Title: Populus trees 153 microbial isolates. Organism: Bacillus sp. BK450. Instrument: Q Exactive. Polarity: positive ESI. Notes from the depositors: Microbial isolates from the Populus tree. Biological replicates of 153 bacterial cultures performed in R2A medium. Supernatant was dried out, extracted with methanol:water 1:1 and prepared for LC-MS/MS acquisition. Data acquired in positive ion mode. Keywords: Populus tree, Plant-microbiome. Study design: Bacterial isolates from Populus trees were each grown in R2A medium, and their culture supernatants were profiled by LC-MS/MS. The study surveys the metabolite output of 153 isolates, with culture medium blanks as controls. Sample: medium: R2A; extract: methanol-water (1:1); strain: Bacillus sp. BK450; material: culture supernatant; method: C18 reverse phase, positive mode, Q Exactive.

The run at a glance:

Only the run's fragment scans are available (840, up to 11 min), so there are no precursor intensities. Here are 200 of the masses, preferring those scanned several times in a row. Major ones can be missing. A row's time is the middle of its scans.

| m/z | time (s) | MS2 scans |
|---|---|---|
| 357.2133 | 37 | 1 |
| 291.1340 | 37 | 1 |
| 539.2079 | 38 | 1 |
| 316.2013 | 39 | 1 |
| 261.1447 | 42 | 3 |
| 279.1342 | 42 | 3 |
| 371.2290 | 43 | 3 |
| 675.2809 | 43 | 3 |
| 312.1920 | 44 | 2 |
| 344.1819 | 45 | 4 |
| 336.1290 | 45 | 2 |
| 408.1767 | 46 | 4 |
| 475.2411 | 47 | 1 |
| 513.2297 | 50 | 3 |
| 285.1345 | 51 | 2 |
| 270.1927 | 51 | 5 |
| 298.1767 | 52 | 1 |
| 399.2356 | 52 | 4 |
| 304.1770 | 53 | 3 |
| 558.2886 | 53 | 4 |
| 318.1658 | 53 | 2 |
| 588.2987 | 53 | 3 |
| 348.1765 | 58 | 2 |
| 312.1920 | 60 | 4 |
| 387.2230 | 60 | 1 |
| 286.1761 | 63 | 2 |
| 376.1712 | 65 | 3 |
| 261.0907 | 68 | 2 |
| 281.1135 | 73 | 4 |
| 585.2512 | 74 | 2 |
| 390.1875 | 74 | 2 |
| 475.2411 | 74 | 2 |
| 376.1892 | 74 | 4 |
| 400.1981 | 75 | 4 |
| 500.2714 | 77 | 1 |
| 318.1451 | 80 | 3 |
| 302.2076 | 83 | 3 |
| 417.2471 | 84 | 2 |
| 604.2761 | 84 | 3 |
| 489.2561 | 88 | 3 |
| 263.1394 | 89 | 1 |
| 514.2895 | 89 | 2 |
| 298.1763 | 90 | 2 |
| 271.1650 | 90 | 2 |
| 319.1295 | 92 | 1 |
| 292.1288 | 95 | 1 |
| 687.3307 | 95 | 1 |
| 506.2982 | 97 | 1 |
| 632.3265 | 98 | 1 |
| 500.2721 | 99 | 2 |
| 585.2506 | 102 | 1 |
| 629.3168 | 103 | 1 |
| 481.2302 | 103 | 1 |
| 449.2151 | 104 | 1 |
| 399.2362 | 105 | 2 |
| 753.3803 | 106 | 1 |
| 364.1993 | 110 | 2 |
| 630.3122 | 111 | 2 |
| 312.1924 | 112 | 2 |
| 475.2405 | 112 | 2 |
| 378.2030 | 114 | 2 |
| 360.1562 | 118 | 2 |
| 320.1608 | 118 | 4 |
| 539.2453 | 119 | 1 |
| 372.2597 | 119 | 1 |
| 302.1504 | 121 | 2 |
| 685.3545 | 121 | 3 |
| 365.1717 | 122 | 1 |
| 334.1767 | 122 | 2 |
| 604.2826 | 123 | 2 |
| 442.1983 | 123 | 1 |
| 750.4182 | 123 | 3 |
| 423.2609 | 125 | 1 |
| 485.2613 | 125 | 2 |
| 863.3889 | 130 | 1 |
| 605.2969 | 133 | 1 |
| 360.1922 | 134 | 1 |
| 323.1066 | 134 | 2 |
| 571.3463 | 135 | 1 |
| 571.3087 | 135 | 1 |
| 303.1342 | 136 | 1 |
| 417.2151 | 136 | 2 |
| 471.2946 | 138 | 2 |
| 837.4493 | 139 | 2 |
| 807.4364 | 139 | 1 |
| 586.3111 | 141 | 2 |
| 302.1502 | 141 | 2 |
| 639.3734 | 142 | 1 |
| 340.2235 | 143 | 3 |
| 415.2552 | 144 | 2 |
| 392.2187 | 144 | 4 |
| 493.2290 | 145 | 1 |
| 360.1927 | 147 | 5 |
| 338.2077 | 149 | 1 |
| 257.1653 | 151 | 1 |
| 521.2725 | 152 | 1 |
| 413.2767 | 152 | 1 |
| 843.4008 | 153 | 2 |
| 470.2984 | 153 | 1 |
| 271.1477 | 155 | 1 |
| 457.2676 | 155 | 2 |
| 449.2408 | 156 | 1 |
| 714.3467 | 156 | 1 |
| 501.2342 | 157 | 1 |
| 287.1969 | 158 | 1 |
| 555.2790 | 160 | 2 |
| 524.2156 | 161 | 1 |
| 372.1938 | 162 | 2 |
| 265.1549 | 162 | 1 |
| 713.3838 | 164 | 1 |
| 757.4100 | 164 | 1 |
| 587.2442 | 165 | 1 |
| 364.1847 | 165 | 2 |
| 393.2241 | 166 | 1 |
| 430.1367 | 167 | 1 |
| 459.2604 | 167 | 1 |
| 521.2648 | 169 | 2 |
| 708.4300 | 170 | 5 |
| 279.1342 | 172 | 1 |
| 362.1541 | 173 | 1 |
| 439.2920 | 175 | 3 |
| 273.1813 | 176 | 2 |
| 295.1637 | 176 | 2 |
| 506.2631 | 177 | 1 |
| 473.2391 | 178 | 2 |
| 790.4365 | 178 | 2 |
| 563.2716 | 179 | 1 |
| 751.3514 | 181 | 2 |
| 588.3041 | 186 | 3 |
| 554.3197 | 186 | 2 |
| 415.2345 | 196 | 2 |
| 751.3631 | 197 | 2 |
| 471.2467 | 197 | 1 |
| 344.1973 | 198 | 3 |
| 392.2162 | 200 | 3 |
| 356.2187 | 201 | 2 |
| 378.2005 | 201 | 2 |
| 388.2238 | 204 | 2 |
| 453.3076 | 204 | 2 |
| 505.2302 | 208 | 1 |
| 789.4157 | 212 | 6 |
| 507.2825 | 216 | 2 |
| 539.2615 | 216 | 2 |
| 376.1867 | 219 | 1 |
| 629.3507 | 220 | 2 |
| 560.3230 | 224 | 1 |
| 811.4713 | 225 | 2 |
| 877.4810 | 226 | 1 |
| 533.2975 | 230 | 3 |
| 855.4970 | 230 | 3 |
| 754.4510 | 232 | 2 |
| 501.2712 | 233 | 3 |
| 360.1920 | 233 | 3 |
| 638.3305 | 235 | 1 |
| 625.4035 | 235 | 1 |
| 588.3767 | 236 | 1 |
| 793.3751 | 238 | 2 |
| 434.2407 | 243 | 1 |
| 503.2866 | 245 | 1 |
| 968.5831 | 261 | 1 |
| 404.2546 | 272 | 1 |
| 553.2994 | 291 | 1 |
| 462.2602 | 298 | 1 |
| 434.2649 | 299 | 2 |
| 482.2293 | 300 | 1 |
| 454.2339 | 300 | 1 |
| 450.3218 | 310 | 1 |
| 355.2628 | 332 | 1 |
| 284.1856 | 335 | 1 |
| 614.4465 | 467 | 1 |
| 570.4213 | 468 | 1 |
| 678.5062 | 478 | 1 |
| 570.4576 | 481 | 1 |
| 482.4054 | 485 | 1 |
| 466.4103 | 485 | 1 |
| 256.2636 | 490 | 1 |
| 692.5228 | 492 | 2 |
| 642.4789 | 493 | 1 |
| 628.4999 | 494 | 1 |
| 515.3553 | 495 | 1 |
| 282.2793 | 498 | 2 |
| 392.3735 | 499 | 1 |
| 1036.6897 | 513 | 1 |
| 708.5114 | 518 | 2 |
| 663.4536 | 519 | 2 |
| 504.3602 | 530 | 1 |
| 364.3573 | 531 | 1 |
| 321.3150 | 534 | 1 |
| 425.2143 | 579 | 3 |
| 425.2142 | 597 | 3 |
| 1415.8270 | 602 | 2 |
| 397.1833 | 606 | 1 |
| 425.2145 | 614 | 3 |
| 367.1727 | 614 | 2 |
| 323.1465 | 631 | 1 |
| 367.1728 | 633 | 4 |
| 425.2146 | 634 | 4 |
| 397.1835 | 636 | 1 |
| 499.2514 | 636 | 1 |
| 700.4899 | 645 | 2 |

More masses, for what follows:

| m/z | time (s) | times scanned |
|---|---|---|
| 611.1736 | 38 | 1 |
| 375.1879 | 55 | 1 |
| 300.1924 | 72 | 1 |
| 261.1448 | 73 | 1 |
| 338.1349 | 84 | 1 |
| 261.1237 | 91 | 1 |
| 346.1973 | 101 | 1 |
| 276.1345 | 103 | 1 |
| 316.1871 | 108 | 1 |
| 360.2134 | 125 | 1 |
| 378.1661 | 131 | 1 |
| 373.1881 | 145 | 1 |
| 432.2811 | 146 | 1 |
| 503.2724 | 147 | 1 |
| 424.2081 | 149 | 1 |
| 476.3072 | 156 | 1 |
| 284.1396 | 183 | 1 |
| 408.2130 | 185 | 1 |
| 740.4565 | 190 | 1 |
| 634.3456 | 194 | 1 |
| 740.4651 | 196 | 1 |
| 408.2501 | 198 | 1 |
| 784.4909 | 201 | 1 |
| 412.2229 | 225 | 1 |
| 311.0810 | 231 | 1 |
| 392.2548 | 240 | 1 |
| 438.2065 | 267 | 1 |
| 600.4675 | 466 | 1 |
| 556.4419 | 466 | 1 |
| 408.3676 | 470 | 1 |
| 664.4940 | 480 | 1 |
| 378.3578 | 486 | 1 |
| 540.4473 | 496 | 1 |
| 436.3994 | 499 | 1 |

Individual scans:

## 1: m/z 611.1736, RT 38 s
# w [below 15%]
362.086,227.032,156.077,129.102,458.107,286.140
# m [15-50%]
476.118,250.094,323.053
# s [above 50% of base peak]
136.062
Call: [M+H]+ of C21H27N10O10P; a weak lead is COCC1OC(n2cnc3c(N)ncnc32)C(OP(=O)(O)OCC2OC(n3cnc4c(N)ncnc43)C(O)C2O)C1O or something close to it.
Annotated peaks: 250.094 C10H12N5O3+ | 156.077 C6H10N3O2+ | 136.062 C5H6N5+

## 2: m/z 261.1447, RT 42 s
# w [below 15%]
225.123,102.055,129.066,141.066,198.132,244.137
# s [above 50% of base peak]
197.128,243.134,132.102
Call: [M+H]+ of C11H20N2O5; a weak lead is Glu-Leu, CC(C)CC(NC(=O)C(N)CCC(=O)O)C(=O)O or something close to it.
Annotated peaks: 243.134 C11H19N2O4+ (H2O lost) | 225.123 C11H17N2O3+ (2 H2O lost) | 197.128 C10H17N2O2+ (CH2O2 + H2O lost) | 141.066 C6H9N2O2+ (C5H12O3 lost) | 132.102 C6H14NO2+ (C5H7NO3 lost) | 129.066 C5H9N2O2+ (C6H12O3 lost) | 102.055 C4H8NO2+ (C7H13NO3 lost)
Candidates for C11H20N2O5 [M+H]+, with the chance of each: Glu-Leu, CC(C)CC(NC(=O)C(N)CCC(=O)O)C(=O)O 0.34 | glutamylisoleucine, CCC(C)C(NC(=O)C(N)CCC(=O)O)C(=O)O 0.05 | none of these 0.61

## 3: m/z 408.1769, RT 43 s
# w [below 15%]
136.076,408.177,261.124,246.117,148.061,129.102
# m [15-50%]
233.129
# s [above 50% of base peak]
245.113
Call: [M+H]+ of C19H25N3O7; probably Tyr-Pro-Glu, NC(Cc1ccc(O)cc1)C(=O)N1CCCC1C(=O)NC(CCC(=O)O)C(=O)O or a near isomer.
Annotated peaks: 408.177 C19H26N3O7+ precursor | 261.124 C14H17N2O3+ (C5H9NO4 lost) | 245.113 C10H17N2O5+ (C9H9NO2 lost) | 233.129 C13H17N2O2+ (C6H9NO5 lost) | 136.076 C8H10NO+

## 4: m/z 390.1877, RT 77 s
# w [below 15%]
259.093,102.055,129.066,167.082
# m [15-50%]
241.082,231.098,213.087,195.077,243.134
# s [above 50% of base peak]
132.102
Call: [M+H]+ of C16H27N3O8; a weak lead is Glu-Ile-Glu, CCC(C)C(NC(=O)C(N)CCC(=O)O)C(=O)NC(CCC(=O)O)C(=O)O or something close to it.
Annotated peaks: 259.093 C10H15N2O6+ (C6H13NO2 lost) | 243.134 C11H19N2O4+ (C5H9NO4 lost) | 241.082 C10H13N2O5+ (C6H15NO3 lost) | 231.098 C9H15N2O5+ (C7H13NO3 lost) | 213.087 C9H13N2O4+ (C7H15NO4 lost) | 195.077 C9H11N2O3+ (C7H17NO5 lost) | 167.082 C8H11N2O2+ | 132.102 C6H14NO2+ | 129.066 C5H9N2O2+ | 102.055 C4H8NO2+

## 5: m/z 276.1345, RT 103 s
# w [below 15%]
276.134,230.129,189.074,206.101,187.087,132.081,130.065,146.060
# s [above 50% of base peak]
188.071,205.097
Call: [M+H]+ of C14H17N3O3; probably Alanyl-tryptophan, CC(N)C(=O)NC(Cc1c[nH]c2ccccc12)C(=O)O or a near isomer.
Annotated peaks: 276.134 C14H18N3O3+ precursor | 230.129 C13H16N3O+ (CH2O2 lost) | 205.097 C11H13N2O2+ (C3H5NO lost) | 188.071 C11H10NO2+ (C3H8N2O lost) | 187.087 C11H11N2O+ (C3H7NO2 lost) | 146.060 C9H8NO+ (C5H10N2O2 lost) | 132.081 C9H10N+ (C5H8N2O3 lost) | 130.065 C9H8N+ (C5H10N2O3 lost)

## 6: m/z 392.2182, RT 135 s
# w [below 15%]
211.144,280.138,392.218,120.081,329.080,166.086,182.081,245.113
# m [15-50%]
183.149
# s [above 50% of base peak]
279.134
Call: [M+H]+ of C20H29N3O5; a weak lead is Ile-Pro-Tyr, CCC(C)C(N)C(=O)N1CCCC1C(=O)NC(Cc1ccc(O)cc1)C(=O)O or something close to it. Class: Carboxylic acids and derivatives.
Annotated peaks: 392.218 C20H30N3O5+ precursor | 279.134 C14H19N2O4+ (C6H11NO lost) | 211.144 C11H19N2O2+ (C9H11NO3 lost) | 183.149 C10H19N2O+ | 182.081 C9H12NO3+ | 166.086 C9H12NO2+
Candidates for C20H29N3O5 [M+H]+, with the chance of each: Ile-Pro-Tyr, CCC(C)C(N)C(=O)N1CCCC1C(=O)NC(Cc1ccc(O)cc1)C(=O)O 0.16 | Leu-Pro-Tyr, CC(C)CC(N)C(=O)N1CCCC1C(=O)NC(Cc1ccc(O)cc1)C(=O)O 0.11 | none of these 0.73

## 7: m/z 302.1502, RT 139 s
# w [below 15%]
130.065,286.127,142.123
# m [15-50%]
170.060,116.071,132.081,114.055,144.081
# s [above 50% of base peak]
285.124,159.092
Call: Formula C16H19N3O3, ion [M+H]+. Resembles trp-pro (NC(Cc1c[nH]c2ccccc12)C(=O)N1CCCC1C(=O)O) but not peak for peak; possibly an isomer.
Annotated peaks: 285.124 C16H17N2O3+ (NH3 lost) | 170.060 C11H8NO+ (C5H12N2O2 lost) | 159.092 C10H11N2+ (C6H9NO3 lost) | 144.081 C10H10N+ (C6H10N2O3 lost) | 132.081 C9H10N+ (C7H10N2O3 lost)

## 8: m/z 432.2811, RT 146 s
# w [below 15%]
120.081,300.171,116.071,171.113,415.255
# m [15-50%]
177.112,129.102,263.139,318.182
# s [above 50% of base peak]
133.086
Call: [M+NH4]+ of C18H38O10; probably Nonaethylene glycol, OCCOCCOCCOCCOCCOCCOCCOCCOCCO or a near isomer.
Annotated peaks: 415.255 C18H39O10+ (NH3 lost) | 177.112 C8H17O4+ | 133.086 C6H13O3+
Candidates for C18H38O10 [M+NH4]+, with the chance of each: Nonaethylene glycol, OCCOCCOCCOCCOCCOCCOCCOCCOCCO 0.35 | none of these 0.65

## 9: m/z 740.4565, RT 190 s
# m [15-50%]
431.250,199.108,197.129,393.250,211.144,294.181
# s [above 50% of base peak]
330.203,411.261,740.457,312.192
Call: [M+H]+ of C35H61N7O10; a weak lead is CCC(C)C(NC(=O)C1CCCN1C(=O)C(N)C(C)C)C(=O)NC(C(=O)N1CCCC1C(=O)NC(C(=O)NC(CC(C)C)C(=O)O)C(C)O)C(C)O or something close to it.
Annotated peaks: 740.457 C35H62N7O10+ precursor | 431.250 C19H35N4O7+ | 393.250 C20H33N4O4+ | 312.192 C15H26N3O4+ | 294.181 C15H24N3O3+ | 211.144 C11H19N2O2+ | 199.108 C9H15N2O3+ | 197.129 C10H17N2O2+
Candidates for C35H61N7O10 [M+H]+, with the chance of each: CCC(C)C(NC(=O)C1CCCN1C(=O)C(N)C(C)C)C(=O)NC(C(=O)N1CCCC1C(=O)NC(C(=O)NC(CC(C)C)C(=O)O)C(C)O)C(C)O 0.14 | none of these 0.86

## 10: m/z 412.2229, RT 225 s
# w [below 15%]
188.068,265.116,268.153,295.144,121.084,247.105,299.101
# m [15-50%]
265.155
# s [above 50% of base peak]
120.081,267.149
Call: [M+H]+ of C23H29N3O4; probably Phe-Phe-Val, CC(C)C(NC(=O)C(Cc1ccccc1)NC(=O)C(N)Cc1ccccc1)C(=O)O or a near isomer.
Annotated peaks: 295.144 C18H19N2O2+ (C5H11NO2 lost) | 267.149 C17H19N2O+ (C6H11NO3 lost) | 265.155 C14H21N2O3+ (C9H9NO lost)

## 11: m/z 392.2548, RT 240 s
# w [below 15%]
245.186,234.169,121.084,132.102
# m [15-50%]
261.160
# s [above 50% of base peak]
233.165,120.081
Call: [M+H]+ of C21H33N3O4; a weak lead is Phe-Leu-Leu, CC(C)CC(NC(=O)C(CC(C)C)NC(=O)C(N)Cc1ccccc1)C(=O)O or something close to it.
Annotated peaks: 261.160 C15H21N2O2+ (C6H13NO2 lost) | 245.186 C12H25N2O3+ (C9H9NO lost) | 233.165 C14H21N2O+ (C7H13NO3 lost)
Candidates for C21H33N3O4 [M+H]+, with the chance of each: Phe-Leu-Leu, CC(C)CC(NC(=O)C(CC(C)C)NC(=O)C(N)Cc1ccccc1)C(=O)O 0.34 | Phe-Leu-Ile, CCC(C)C(NC(=O)C(CC(C)C)NC(=O)C(N)Cc1ccccc1)C(=O)O 0.14 | Phe-Ile-Leu, CCC(C)C(NC(=O)C(N)Cc1ccccc1)C(=O)NC(CC(C)C)C(=O)O 0.08 | Phe-Ile-Ile, CCC(C)C(NC(=O)C(NC(=O)C(N)Cc1ccccc1)C(C)CC)C(=O)O 0.05 | none of these 0.39

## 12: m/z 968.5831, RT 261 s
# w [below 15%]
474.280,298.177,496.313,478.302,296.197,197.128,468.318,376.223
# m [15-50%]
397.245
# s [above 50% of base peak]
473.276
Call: [M+H]+ of C49H77N9O11; a weak lead is CC(C)CC(NC(=O)C(Cc1ccccc1)NC(=O)C1CCCN1C(=O)C1CCCN1C(=O)C(NC(=O)C(NC(=O)C(NC(=O)C1CCCN1C(=O)C(N)C(C)O)C(C)C)C(C)C)C(C)C)C(=O)O or something close to it.
Annotated peaks: 296.197 C15H26N3O3+ | 197.128 C10H17N2O2+
Candidates for C49H77N9O11 [M+H]+, with the chance of each: CC(C)CC(NC(=O)C(Cc1ccccc1)NC(=O)C1CCCN1C(=O)C1CCCN1C(=O)C(NC(=O)C(NC(=O)C(NC(=O)C1CCCN1C(=O)C(N)C(C)O)C(C)C)C(C)C)C(C)C)C(=O)O 0.38 | none of these 0.62

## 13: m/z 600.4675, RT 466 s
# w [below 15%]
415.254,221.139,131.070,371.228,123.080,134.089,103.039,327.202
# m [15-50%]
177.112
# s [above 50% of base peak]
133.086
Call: [M+NH4]+ of C30H62O10; probably Polidocanol, CCCCCCCCCCCCOCCOCCOCCOCCOCCOCCOCCOCCOCCO or a near isomer. Class: Organooxygen compounds.
Annotated peaks: 415.254 C18H39O10+ (C12H27N lost) | 221.139 C10H21O5+ | 177.112 C8H17O4+ | 133.086 C6H13O3+

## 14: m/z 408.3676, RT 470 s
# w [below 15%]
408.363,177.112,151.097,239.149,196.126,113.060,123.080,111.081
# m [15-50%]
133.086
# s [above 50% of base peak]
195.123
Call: [M+NH4]+ of C22H46O5; a weak lead is 2-[2-[2-(2-tetradecoxyethoxy)ethoxy]ethoxy]ethanol, CCCCCCCCCCCCCCOCCOCCOCCOCCO or something close to it.
Annotated peaks: 195.123 C8H19O5+ | 151.097 C6H15O4+ | 123.080 C8H11O+ | 113.060 C6H9O2+ | 111.081 C7H11O+

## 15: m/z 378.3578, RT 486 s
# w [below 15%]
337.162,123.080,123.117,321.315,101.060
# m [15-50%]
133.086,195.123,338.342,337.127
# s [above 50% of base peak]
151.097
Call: [M+NH4]+ of C21H44O4; a weak lead is 2-[2-(2-pentadecoxyethoxy)ethoxy]ethanol, CCCCCCCCCCCCCCCOCCOCCOCCO or something close to it.
Annotated peaks: 151.097 C6H15O4+ | 123.117 C9H15+ | 123.080 C8H11O+ | 101.060 C5H9O2+

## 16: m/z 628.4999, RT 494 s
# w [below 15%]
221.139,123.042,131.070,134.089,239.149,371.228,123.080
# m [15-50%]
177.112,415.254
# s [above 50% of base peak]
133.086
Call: [M+NH4]+ of C32H66O10; a weak lead is CCCCCCCCCCCCCCOCCOCCOCCOCCOCCOCCOCCOCCOCCO or something close to it. Class: Organooxygen compounds.
Annotated peaks: 415.254 C18H39O10+ | 221.139 C10H21O5+ | 177.112 C8H17O4+ | 133.086 C6H13O3+

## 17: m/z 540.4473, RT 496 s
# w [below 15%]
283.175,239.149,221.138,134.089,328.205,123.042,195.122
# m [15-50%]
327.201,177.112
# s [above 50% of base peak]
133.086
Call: [M+NH4]+ of C28H58O8; a weak lead is CCCCCCCCCCCCCCOCCOCCOCCOCCOCCOCCOCCO or something close to it.
Annotated peaks: 327.201 C14H31O8+ | 283.175 C12H27O7+ | 239.149 C10H23O6+

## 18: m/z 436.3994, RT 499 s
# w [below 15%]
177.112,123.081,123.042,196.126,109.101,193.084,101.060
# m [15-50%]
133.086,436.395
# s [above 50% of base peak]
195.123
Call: [M+NH4]+ of C24H50O5; a weak lead is 2-[2-[2-(2-hexadecoxyethoxy)ethoxy]ethoxy]ethanol, CCCCCCCCCCCCCCCCOCCOCCOCCOCCO or something close to it.
Annotated peaks: 195.123 C8H19O5+ | 123.081 C8H11O+ | 109.101 C8H13+ | 101.060 C5H9O2+

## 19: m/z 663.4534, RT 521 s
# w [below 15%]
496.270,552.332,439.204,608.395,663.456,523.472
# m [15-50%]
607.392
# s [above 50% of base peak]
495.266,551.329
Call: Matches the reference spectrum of Tris(2,4-di-tert-butylphenyl)phosphate. Formula C42H63O4P, ion [M+H]+, structure CC(C)(C)c1ccc(OP(=O)(Oc2ccc(C(C)(C)C)cc2C(C)(C)C)Oc2ccc(C(C)(C)C)cc2C(C)(C)C)c(C(C)(C)C)c1. Isomers are not excluded.
Annotated peaks: 663.456 C42H64O4P+ precursor | 607.392 C38H56O4P+ (C4H8 lost) | 551.329 C34H48O4P+ (C8H16 lost) | 495.266 C30H40O4P+ (C12H24 lost) | 439.204 C26H32O4P+

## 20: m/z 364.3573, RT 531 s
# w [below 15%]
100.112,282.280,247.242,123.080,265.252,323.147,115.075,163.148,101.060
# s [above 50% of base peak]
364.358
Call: A weak lead: FA 18:1 amide of cyclohexylamine, C24H45NO, [M+H]+.
Annotated peaks: 364.358 C24H46NO+ precursor | 282.280 C18H36NO+ (C6H10 lost) | 265.252 C18H33O+ (C6H13N lost) | 247.242 C18H31+ (C6H15NO lost) | 163.148 C12H19+ | 123.080 C8H11O+ | 100.112 C6H14N+

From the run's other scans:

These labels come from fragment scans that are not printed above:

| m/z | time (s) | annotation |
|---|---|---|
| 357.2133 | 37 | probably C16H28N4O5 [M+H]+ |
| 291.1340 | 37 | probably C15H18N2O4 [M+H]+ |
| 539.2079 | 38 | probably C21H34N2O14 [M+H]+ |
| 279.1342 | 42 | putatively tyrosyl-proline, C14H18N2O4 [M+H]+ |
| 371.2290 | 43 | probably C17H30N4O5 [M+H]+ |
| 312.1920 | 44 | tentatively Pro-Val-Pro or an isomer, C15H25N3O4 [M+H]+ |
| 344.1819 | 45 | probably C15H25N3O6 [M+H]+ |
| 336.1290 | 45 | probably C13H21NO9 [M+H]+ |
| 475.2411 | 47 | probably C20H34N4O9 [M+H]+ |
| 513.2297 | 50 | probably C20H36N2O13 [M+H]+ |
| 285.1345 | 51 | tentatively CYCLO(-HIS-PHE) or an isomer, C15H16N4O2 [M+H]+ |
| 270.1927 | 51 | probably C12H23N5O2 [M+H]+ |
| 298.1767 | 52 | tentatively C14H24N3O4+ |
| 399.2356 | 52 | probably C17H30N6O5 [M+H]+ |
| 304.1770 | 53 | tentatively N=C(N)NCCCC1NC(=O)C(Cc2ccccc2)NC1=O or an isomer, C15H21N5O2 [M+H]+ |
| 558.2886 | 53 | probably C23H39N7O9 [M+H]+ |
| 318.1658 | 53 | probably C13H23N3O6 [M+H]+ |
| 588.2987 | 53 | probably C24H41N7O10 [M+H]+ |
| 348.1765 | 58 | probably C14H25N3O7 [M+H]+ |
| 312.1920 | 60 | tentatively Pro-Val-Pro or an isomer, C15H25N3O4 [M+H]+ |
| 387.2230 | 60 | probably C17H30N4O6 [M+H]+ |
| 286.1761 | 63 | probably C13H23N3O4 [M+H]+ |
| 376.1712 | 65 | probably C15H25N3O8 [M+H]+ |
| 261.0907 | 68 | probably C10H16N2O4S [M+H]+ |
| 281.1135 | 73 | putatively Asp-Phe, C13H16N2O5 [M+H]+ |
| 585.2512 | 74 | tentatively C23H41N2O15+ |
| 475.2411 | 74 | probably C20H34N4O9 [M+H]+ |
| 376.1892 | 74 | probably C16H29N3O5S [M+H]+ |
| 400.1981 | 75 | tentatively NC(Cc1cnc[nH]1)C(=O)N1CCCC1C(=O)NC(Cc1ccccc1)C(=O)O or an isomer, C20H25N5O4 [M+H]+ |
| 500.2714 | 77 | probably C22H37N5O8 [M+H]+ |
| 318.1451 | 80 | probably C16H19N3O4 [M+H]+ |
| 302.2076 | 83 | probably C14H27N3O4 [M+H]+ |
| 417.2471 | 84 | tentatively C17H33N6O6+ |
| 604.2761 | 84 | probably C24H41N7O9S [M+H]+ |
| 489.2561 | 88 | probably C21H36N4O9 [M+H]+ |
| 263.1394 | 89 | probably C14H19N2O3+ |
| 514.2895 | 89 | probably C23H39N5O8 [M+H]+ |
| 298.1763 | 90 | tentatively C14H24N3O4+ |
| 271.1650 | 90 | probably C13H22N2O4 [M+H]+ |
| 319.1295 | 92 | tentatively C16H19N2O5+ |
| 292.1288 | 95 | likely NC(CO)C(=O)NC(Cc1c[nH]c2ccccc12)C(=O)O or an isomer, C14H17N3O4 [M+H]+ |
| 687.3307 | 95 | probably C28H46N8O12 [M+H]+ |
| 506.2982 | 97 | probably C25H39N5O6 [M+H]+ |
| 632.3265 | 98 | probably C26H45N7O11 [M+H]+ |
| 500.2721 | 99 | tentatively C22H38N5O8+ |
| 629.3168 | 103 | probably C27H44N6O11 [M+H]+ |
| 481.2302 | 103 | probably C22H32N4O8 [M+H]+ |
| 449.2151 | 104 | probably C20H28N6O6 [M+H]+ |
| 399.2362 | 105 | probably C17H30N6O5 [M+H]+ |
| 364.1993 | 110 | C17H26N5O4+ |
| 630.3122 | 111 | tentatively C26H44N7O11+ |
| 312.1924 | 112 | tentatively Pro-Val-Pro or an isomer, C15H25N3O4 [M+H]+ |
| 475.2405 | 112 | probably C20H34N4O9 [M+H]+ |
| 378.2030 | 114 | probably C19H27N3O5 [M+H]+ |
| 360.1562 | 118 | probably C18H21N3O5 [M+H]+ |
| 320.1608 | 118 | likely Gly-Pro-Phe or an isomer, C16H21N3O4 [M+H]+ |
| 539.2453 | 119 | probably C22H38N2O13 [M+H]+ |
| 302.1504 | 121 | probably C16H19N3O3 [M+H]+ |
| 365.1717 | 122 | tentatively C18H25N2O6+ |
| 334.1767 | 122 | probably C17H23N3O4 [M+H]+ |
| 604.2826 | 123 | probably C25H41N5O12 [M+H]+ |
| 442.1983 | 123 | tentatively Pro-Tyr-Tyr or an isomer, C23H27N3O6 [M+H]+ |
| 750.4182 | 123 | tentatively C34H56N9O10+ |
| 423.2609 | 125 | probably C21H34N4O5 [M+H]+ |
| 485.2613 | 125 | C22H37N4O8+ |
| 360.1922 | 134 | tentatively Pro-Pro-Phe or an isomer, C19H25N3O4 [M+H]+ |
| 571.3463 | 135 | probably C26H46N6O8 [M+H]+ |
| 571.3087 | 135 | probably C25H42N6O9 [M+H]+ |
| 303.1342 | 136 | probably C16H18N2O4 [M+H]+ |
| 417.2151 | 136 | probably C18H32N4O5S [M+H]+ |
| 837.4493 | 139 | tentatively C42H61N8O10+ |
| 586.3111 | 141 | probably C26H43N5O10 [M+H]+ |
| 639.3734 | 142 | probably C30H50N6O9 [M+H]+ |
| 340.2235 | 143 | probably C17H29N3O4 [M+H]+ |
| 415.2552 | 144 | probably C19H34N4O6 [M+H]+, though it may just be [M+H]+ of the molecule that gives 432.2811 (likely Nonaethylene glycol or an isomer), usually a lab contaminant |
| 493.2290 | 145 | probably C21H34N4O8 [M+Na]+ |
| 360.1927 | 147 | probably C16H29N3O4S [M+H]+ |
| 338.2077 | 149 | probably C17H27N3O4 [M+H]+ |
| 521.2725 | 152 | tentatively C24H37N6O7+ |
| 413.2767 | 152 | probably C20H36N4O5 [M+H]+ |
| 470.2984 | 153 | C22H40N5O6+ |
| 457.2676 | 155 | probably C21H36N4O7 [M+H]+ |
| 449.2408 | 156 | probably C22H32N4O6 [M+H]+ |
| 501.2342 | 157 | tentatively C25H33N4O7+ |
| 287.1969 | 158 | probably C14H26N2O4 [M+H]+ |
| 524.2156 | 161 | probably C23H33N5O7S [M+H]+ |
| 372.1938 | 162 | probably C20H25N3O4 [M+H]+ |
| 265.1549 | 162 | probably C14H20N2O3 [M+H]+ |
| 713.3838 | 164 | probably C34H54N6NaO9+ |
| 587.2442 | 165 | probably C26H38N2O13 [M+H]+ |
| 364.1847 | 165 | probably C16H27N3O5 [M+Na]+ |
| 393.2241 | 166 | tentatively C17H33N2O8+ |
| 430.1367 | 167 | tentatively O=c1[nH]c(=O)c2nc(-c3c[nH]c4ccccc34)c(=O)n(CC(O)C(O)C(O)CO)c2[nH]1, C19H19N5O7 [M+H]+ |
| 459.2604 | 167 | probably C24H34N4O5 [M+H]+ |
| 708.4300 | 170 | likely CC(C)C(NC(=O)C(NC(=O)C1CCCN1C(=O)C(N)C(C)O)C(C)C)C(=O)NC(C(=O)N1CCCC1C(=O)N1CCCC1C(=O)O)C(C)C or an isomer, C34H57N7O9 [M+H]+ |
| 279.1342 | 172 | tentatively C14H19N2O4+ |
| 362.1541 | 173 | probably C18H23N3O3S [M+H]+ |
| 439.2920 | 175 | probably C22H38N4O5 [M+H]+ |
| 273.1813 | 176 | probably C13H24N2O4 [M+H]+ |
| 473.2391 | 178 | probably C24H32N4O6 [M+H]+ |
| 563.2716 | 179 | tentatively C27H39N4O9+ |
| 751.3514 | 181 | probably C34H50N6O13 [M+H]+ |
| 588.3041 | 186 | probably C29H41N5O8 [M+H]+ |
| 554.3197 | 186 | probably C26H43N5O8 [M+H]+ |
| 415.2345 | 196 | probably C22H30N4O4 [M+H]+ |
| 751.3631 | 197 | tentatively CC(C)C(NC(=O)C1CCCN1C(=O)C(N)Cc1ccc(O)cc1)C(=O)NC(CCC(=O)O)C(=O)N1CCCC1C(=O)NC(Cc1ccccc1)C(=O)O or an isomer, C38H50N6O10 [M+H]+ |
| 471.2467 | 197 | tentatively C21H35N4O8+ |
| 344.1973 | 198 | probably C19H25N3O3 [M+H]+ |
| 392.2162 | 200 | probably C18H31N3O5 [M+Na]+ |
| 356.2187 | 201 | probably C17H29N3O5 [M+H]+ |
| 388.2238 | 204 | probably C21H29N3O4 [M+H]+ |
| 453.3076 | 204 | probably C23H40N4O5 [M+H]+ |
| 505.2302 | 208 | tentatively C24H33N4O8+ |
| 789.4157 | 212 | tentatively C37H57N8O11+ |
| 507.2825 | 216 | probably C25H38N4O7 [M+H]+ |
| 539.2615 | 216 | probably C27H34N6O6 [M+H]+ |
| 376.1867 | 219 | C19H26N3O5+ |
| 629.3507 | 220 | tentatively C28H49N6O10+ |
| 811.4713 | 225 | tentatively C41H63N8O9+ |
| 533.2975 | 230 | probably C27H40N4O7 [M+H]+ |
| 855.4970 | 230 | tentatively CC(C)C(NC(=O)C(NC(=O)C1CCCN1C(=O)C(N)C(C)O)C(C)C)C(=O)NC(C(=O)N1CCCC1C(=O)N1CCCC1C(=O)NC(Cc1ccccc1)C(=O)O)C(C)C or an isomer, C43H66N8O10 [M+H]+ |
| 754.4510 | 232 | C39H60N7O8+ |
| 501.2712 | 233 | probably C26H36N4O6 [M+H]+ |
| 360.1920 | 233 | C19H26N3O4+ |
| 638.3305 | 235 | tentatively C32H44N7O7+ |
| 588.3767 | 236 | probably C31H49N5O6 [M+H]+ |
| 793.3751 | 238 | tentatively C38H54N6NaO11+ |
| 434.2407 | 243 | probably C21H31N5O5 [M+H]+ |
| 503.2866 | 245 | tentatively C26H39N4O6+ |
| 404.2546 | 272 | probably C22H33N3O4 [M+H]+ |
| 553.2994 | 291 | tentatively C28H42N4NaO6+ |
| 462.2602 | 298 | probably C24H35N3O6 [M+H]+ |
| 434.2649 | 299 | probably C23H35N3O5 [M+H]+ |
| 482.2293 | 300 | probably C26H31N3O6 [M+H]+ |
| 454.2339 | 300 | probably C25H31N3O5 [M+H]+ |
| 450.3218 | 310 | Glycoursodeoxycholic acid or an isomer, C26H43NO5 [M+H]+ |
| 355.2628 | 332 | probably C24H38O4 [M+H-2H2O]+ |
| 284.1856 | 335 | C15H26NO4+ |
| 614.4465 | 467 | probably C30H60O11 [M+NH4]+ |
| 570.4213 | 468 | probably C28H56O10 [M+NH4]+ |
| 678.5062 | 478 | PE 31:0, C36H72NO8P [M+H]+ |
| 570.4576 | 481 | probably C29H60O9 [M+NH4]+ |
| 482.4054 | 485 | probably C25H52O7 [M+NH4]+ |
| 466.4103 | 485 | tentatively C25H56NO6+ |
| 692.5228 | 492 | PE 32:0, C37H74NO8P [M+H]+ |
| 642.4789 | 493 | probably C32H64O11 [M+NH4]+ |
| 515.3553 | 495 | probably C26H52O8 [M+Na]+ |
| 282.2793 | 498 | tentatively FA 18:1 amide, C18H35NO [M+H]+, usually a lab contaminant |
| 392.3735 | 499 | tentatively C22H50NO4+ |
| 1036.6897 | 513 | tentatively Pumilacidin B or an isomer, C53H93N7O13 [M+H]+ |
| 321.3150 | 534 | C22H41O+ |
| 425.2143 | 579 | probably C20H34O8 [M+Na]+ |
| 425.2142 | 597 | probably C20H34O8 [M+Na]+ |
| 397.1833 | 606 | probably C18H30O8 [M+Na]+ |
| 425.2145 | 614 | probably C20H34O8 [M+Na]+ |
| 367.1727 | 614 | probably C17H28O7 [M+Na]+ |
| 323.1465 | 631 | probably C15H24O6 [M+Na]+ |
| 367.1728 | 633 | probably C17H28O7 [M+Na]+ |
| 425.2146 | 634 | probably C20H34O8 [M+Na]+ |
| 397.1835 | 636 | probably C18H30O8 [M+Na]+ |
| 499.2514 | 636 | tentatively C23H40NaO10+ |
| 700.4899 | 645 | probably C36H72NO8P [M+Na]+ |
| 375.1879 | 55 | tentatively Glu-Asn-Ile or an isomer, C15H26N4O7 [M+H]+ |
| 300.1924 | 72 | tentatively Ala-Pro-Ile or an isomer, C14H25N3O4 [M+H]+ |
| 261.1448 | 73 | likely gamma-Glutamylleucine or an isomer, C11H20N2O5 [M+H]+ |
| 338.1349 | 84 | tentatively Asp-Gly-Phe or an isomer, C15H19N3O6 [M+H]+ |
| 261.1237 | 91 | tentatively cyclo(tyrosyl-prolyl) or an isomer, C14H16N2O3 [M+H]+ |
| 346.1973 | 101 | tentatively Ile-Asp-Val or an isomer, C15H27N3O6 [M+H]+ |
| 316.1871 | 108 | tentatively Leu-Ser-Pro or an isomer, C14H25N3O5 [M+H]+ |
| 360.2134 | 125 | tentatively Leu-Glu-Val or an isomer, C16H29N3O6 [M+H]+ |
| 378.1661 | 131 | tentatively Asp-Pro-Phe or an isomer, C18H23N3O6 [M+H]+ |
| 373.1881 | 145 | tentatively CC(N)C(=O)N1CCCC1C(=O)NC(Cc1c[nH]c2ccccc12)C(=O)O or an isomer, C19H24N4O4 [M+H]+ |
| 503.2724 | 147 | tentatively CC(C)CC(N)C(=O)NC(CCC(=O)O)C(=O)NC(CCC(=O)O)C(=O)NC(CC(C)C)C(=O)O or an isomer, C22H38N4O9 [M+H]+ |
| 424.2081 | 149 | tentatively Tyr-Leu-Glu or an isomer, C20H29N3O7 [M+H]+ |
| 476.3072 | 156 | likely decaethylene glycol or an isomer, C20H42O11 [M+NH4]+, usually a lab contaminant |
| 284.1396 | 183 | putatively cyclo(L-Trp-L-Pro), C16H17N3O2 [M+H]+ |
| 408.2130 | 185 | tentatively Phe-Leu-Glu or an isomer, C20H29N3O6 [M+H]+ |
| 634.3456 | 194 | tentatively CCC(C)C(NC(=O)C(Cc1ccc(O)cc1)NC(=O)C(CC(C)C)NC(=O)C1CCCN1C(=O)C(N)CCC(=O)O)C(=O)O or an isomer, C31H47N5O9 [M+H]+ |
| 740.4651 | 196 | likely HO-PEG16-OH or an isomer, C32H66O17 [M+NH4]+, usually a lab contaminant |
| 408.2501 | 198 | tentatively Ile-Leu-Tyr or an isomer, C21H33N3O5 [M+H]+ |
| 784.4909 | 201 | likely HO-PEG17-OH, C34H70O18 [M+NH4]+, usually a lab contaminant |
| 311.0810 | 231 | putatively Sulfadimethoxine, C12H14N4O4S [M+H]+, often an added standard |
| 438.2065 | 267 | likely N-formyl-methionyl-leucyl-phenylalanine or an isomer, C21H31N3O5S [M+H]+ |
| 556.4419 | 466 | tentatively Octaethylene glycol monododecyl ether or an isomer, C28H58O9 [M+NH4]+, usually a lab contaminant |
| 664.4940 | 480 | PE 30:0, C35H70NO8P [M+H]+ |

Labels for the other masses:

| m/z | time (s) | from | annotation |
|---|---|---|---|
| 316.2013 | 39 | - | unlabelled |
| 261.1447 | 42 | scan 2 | tentatively Glu-Leu or an isomer, C11H20N2O5 [M+H]+ |
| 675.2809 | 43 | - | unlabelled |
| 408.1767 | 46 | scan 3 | likely Tyr-Pro-Glu or an isomer, C19H25N3O7 [M+H]+ |
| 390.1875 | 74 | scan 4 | tentatively Glu-Ile-Glu or an isomer, C16H27N3O8 [M+H]+ |
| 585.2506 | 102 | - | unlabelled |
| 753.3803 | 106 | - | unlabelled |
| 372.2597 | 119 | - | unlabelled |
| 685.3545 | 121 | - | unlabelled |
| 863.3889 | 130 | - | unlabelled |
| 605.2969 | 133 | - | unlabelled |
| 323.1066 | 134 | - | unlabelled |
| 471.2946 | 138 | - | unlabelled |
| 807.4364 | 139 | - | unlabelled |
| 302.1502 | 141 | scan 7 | tentatively trp-pro or an isomer, C16H19N3O3 [M+H]+ |
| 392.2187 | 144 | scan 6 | tentatively Ile-Pro-Tyr or an isomer, C20H29N3O5 [M+H]+ |
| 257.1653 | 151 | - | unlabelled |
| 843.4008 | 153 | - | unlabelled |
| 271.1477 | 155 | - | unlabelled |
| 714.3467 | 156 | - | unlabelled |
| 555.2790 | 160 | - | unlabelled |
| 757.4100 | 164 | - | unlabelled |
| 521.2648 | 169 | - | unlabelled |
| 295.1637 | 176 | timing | probably [M+Na]+ of the molecule that gives 273.1813 (C13H24N2O4) |
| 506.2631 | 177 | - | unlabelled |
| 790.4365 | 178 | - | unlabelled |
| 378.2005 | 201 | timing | probably [M+Na]+ of the molecule that gives 356.2187 (C17H29N3O5) |
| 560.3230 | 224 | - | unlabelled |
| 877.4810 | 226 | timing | probably [M+Na]+ of the molecule that gives 855.4970 (C43H66N8O10) |
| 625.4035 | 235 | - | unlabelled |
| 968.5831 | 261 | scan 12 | tentatively CC(C)CC(NC(=O)C(Cc1ccccc1)NC(=O)C1CCCN1C(=O)C1CCCN1C(=O)C(NC(=O)C(NC(=O)C(NC(=O)C1CCCN1C(=O)C(N)C(C)O)C(C)C)C(C)C)C(C)C)C(=O)O or an isomer, C49H77N9O11 [M+H]+ |
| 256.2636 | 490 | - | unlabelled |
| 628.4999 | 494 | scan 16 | tentatively CCCCCCCCCCCCCCOCCOCCOCCOCCOCCOCCOCCOCCOCCO or an isomer, C32H66O10 [M+NH4]+, usually a lab contaminant |
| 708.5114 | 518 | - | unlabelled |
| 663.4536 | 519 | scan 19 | putatively Tris(2,4-di-tert-butylphenyl)phosphate, C42H63O4P [M+H]+, usually a lab contaminant |
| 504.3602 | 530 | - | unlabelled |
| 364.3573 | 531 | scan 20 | tentatively FA 18:1 amide of cyclohexylamine, C24H45NO [M+H]+, usually a lab contaminant |
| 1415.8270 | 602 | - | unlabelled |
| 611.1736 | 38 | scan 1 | tentatively COCC1OC(n2cnc3c(N)ncnc32)C(OP(=O)(O)OCC2OC(n3cnc4c(N)ncnc43)C(O)C2O)C1O or an isomer, C21H27N10O10P [M+H]+ |
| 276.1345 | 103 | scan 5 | likely Alanyl-tryptophan or an isomer, C14H17N3O3 [M+H]+ |
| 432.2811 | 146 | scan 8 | likely Nonaethylene glycol or an isomer, C18H38O10 [M+NH4]+, usually a lab contaminant |
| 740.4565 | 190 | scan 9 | tentatively CCC(C)C(NC(=O)C1CCCN1C(=O)C(N)C(C)C)C(=O)NC(C(=O)N1CCCC1C(=O)NC(C(=O)NC(CC(C)C)C(=O)O)C(C)O)C(C)O or an isomer, C35H61N7O10 [M+H]+ |
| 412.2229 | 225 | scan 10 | likely Phe-Phe-Val or an isomer, C23H29N3O4 [M+H]+ |
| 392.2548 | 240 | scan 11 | tentatively Phe-Leu-Leu or an isomer, C21H33N3O4 [M+H]+ |
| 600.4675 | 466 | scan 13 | likely Polidocanol or an isomer, C30H62O10 [M+NH4]+, usually a lab contaminant |
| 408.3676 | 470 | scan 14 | tentatively 2-[2-[2-(2-tetradecoxyethoxy)ethoxy]ethoxy]ethanol or an isomer, C22H46O5 [M+NH4]+, usually a lab contaminant |
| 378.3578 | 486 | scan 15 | tentatively 2-[2-(2-pentadecoxyethoxy)ethoxy]ethanol or an isomer, C21H44O4 [M+NH4]+, usually a lab contaminant |
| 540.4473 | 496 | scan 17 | tentatively CCCCCCCCCCCCCCOCCOCCOCCOCCOCCOCCOCCO or an isomer, C28H58O8 [M+NH4]+, usually a lab contaminant |
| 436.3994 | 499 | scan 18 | tentatively 2-[2-[2-(2-hexadecoxyethoxy)ethoxy]ethoxy]ethanol or an isomer, C24H50O5 [M+NH4]+, usually a lab contaminant |

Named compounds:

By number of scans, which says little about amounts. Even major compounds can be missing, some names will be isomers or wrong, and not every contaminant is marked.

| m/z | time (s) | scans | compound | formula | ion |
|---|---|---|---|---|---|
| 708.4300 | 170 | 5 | likely CC(C)C(NC(=O)C(NC(=O)C1CCCN1C(=O)C(N)C(C)O)C(C)C)C(=O)NC(C(=O)N1CCCC1C(=O)N1CCCC1C(=O)O)C(C)C or an isomer | C34H57N7O9 | [M+H]+ |
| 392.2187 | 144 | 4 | tentatively Ile-Pro-Tyr or an isomer | C20H29N3O5 | [M+H]+ |
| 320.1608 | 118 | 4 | likely Gly-Pro-Phe or an isomer | C16H21N3O4 | [M+H]+ |
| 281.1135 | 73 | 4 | putatively Asp-Phe | C13H16N2O5 | [M+H]+ |
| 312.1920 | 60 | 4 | tentatively Pro-Val-Pro or an isomer | C15H25N3O4 | [M+H]+ |
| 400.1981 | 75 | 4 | tentatively NC(Cc1cnc[nH]1)C(=O)N1CCCC1C(=O)NC(Cc1ccccc1)C(=O)O or an isomer | C20H25N5O4 | [M+H]+ |
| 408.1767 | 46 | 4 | likely Tyr-Pro-Glu or an isomer | C19H25N3O7 | [M+H]+ |
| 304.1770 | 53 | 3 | tentatively N=C(N)NCCCC1NC(=O)C(Cc2ccccc2)NC1=O or an isomer | C15H21N5O2 | [M+H]+ |
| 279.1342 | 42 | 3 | putatively tyrosyl-proline | C14H18N2O4 | [M+H]+ |
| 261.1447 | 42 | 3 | tentatively Glu-Leu or an isomer | C11H20N2O5 | [M+H]+ |
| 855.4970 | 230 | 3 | tentatively CC(C)C(NC(=O)C(NC(=O)C1CCCN1C(=O)C(N)C(C)O)C(C)C)C(=O)NC(C(=O)N1CCCC1C(=O)N1CCCC1C(=O)NC(Cc1ccccc1)C(=O)O)C(C)C or an isomer | C43H66N8O10 | [M+H]+ |
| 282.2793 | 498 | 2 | tentatively FA 18:1 amide, usually a lab contaminant | C18H35NO | [M+H]+ |
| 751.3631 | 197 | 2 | tentatively CC(C)C(NC(=O)C1CCCN1C(=O)C(N)Cc1ccc(O)cc1)C(=O)NC(CCC(=O)O)C(=O)N1CCCC1C(=O)NC(Cc1ccccc1)C(=O)O or an isomer | C38H50N6O10 | [M+H]+ |
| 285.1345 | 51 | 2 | tentatively CYCLO(-HIS-PHE) or an isomer | C15H16N4O2 | [M+H]+ |
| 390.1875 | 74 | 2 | tentatively Glu-Ile-Glu or an isomer | C16H27N3O8 | [M+H]+ |
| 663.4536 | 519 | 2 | putatively Tris(2,4-di-tert-butylphenyl)phosphate, usually a lab contaminant | C42H63O4P | [M+H]+ |
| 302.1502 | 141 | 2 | tentatively trp-pro or an isomer | C16H19N3O3 | [M+H]+ |
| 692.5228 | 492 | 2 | PE 32:0 | C37H74NO8P | [M+H]+ |
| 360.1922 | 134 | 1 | tentatively Pro-Pro-Phe or an isomer | C19H25N3O4 | [M+H]+ |
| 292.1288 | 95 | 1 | likely NC(CO)C(=O)NC(Cc1c[nH]c2ccccc12)C(=O)O or an isomer | C14H17N3O4 | [M+H]+ |
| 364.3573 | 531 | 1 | tentatively FA 18:1 amide of cyclohexylamine, usually a lab contaminant | C24H45NO | [M+H]+ |
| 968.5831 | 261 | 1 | tentatively CC(C)CC(NC(=O)C(Cc1ccccc1)NC(=O)C1CCCN1C(=O)C1CCCN1C(=O)C(NC(=O)C(NC(=O)C(NC(=O)C1CCCN1C(=O)C(N)C(C)O)C(C)C)C(C)C)C(C)C)C(=O)O or an isomer | C49H77N9O11 | [M+H]+ |
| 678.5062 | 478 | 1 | PE 31:0 | C36H72NO8P | [M+H]+ |
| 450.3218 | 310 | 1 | Glycoursodeoxycholic acid or an isomer | C26H43NO5 | [M+H]+ |
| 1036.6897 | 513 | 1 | tentatively Pumilacidin B or an isomer | C53H93N7O13 | [M+H]+ |
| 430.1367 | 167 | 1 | tentatively O=c1[nH]c(=O)c2nc(-c3c[nH]c4ccccc34)c(=O)n(CC(O)C(O)C(O)CO)c2[nH]1 | C19H19N5O7 | [M+H]+ |
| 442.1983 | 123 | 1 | tentatively Pro-Tyr-Tyr or an isomer | C23H27N3O6 | [M+H]+ |
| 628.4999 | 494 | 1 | tentatively CCCCCCCCCCCCCCOCCOCCOCCOCCOCCOCCOCCOCCOCCO or an isomer, usually a lab contaminant | C32H66O10 | [M+NH4]+ |
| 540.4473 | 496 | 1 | tentatively CCCCCCCCCCCCCCOCCOCCOCCOCCOCCOCCOCCO or an isomer, usually a lab contaminant | C28H58O8 | [M+NH4]+ |
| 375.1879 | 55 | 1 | tentatively Glu-Asn-Ile or an isomer | C15H26N4O7 | [M+H]+ |
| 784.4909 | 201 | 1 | likely HO-PEG17-OH, usually a lab contaminant | C34H70O18 | [M+NH4]+ |
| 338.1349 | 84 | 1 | tentatively Asp-Gly-Phe or an isomer | C15H19N3O6 | [M+H]+ |
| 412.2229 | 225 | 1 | likely Phe-Phe-Val or an isomer | C23H29N3O4 | [M+H]+ |
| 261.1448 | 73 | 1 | likely gamma-Glutamylleucine or an isomer | C11H20N2O5 | [M+H]+ |
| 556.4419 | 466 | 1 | tentatively Octaethylene glycol monododecyl ether or an isomer, usually a lab contaminant | C28H58O9 | [M+NH4]+ |
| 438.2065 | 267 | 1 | likely N-formyl-methionyl-leucyl-phenylalanine or an isomer | C21H31N3O5S | [M+H]+ |
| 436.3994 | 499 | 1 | tentatively 2-[2-[2-(2-hexadecoxyethoxy)ethoxy]ethoxy]ethanol or an isomer, usually a lab contaminant | C24H50O5 | [M+NH4]+ |
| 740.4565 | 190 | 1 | tentatively CCC(C)C(NC(=O)C1CCCN1C(=O)C(N)C(C)C)C(=O)NC(C(=O)N1CCCC1C(=O)NC(C(=O)NC(CC(C)C)C(=O)O)C(C)O)C(C)O or an isomer | C35H61N7O10 | [M+H]+ |
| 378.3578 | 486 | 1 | tentatively 2-[2-(2-pentadecoxyethoxy)ethoxy]ethanol or an isomer, usually a lab contaminant | C21H44O4 | [M+NH4]+ |
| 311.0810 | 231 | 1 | putatively Sulfadimethoxine, often an added standard | C12H14N4O4S | [M+H]+ |
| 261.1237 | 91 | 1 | tentatively cyclo(tyrosyl-prolyl) or an isomer | C14H16N2O3 | [M+H]+ |
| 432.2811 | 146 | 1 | likely Nonaethylene glycol or an isomer, usually a lab contaminant | C18H38O10 | [M+NH4]+ |
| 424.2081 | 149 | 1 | tentatively Tyr-Leu-Glu or an isomer | C20H29N3O7 | [M+H]+ |
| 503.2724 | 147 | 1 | tentatively CC(C)CC(N)C(=O)NC(CCC(=O)O)C(=O)NC(CCC(=O)O)C(=O)NC(CC(C)C)C(=O)O or an isomer | C22H38N4O9 | [M+H]+ |
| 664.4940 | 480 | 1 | PE 30:0 | C35H70NO8P | [M+H]+ |
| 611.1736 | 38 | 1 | tentatively COCC1OC(n2cnc3c(N)ncnc32)C(OP(=O)(O)OCC2OC(n3cnc4c(N)ncnc43)C(O)C2O)C1O or an isomer | C21H27N10O10P | [M+H]+ |
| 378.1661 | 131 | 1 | tentatively Asp-Pro-Phe or an isomer | C18H23N3O6 | [M+H]+ |
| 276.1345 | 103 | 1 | likely Alanyl-tryptophan or an isomer | C14H17N3O3 | [M+H]+ |
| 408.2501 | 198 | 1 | tentatively Ile-Leu-Tyr or an isomer | C21H33N3O5 | [M+H]+ |
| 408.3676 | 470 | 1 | tentatively 2-[2-[2-(2-tetradecoxyethoxy)ethoxy]ethoxy]ethanol or an isomer, usually a lab contaminant | C22H46O5 | [M+NH4]+ |
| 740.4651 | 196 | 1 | likely HO-PEG16-OH or an isomer, usually a lab contaminant | C32H66O17 | [M+NH4]+ |
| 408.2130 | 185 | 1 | tentatively Phe-Leu-Glu or an isomer | C20H29N3O6 | [M+H]+ |
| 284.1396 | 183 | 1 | putatively cyclo(L-Trp-L-Pro) | C16H17N3O2 | [M+H]+ |
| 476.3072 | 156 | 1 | likely decaethylene glycol or an isomer, usually a lab contaminant | C20H42O11 | [M+NH4]+ |
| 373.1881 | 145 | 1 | tentatively CC(N)C(=O)N1CCCC1C(=O)NC(Cc1c[nH]c2ccccc12)C(=O)O or an isomer | C19H24N4O4 | [M+H]+ |
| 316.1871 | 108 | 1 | tentatively Leu-Ser-Pro or an isomer | C14H25N3O5 | [M+H]+ |
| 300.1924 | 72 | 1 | tentatively Ala-Pro-Ile or an isomer | C14H25N3O4 | [M+H]+ |
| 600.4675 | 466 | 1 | likely Polidocanol or an isomer, usually a lab contaminant | C30H62O10 | [M+NH4]+ |
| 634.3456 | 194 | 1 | tentatively CCC(C)C(NC(=O)C(Cc1ccc(O)cc1)NC(=O)C(CC(C)C)NC(=O)C1CCCN1C(=O)C(N)CCC(=O)O)C(=O)O or an isomer | C31H47N5O9 | [M+H]+ |
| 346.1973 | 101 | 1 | tentatively Ile-Asp-Val or an isomer | C15H27N3O6 | [M+H]+ |
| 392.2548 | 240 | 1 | tentatively Phe-Leu-Leu or an isomer | C21H33N3O4 | [M+H]+ |
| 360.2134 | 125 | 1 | tentatively Leu-Glu-Val or an isomer | C16H29N3O6 | [M+H]+ |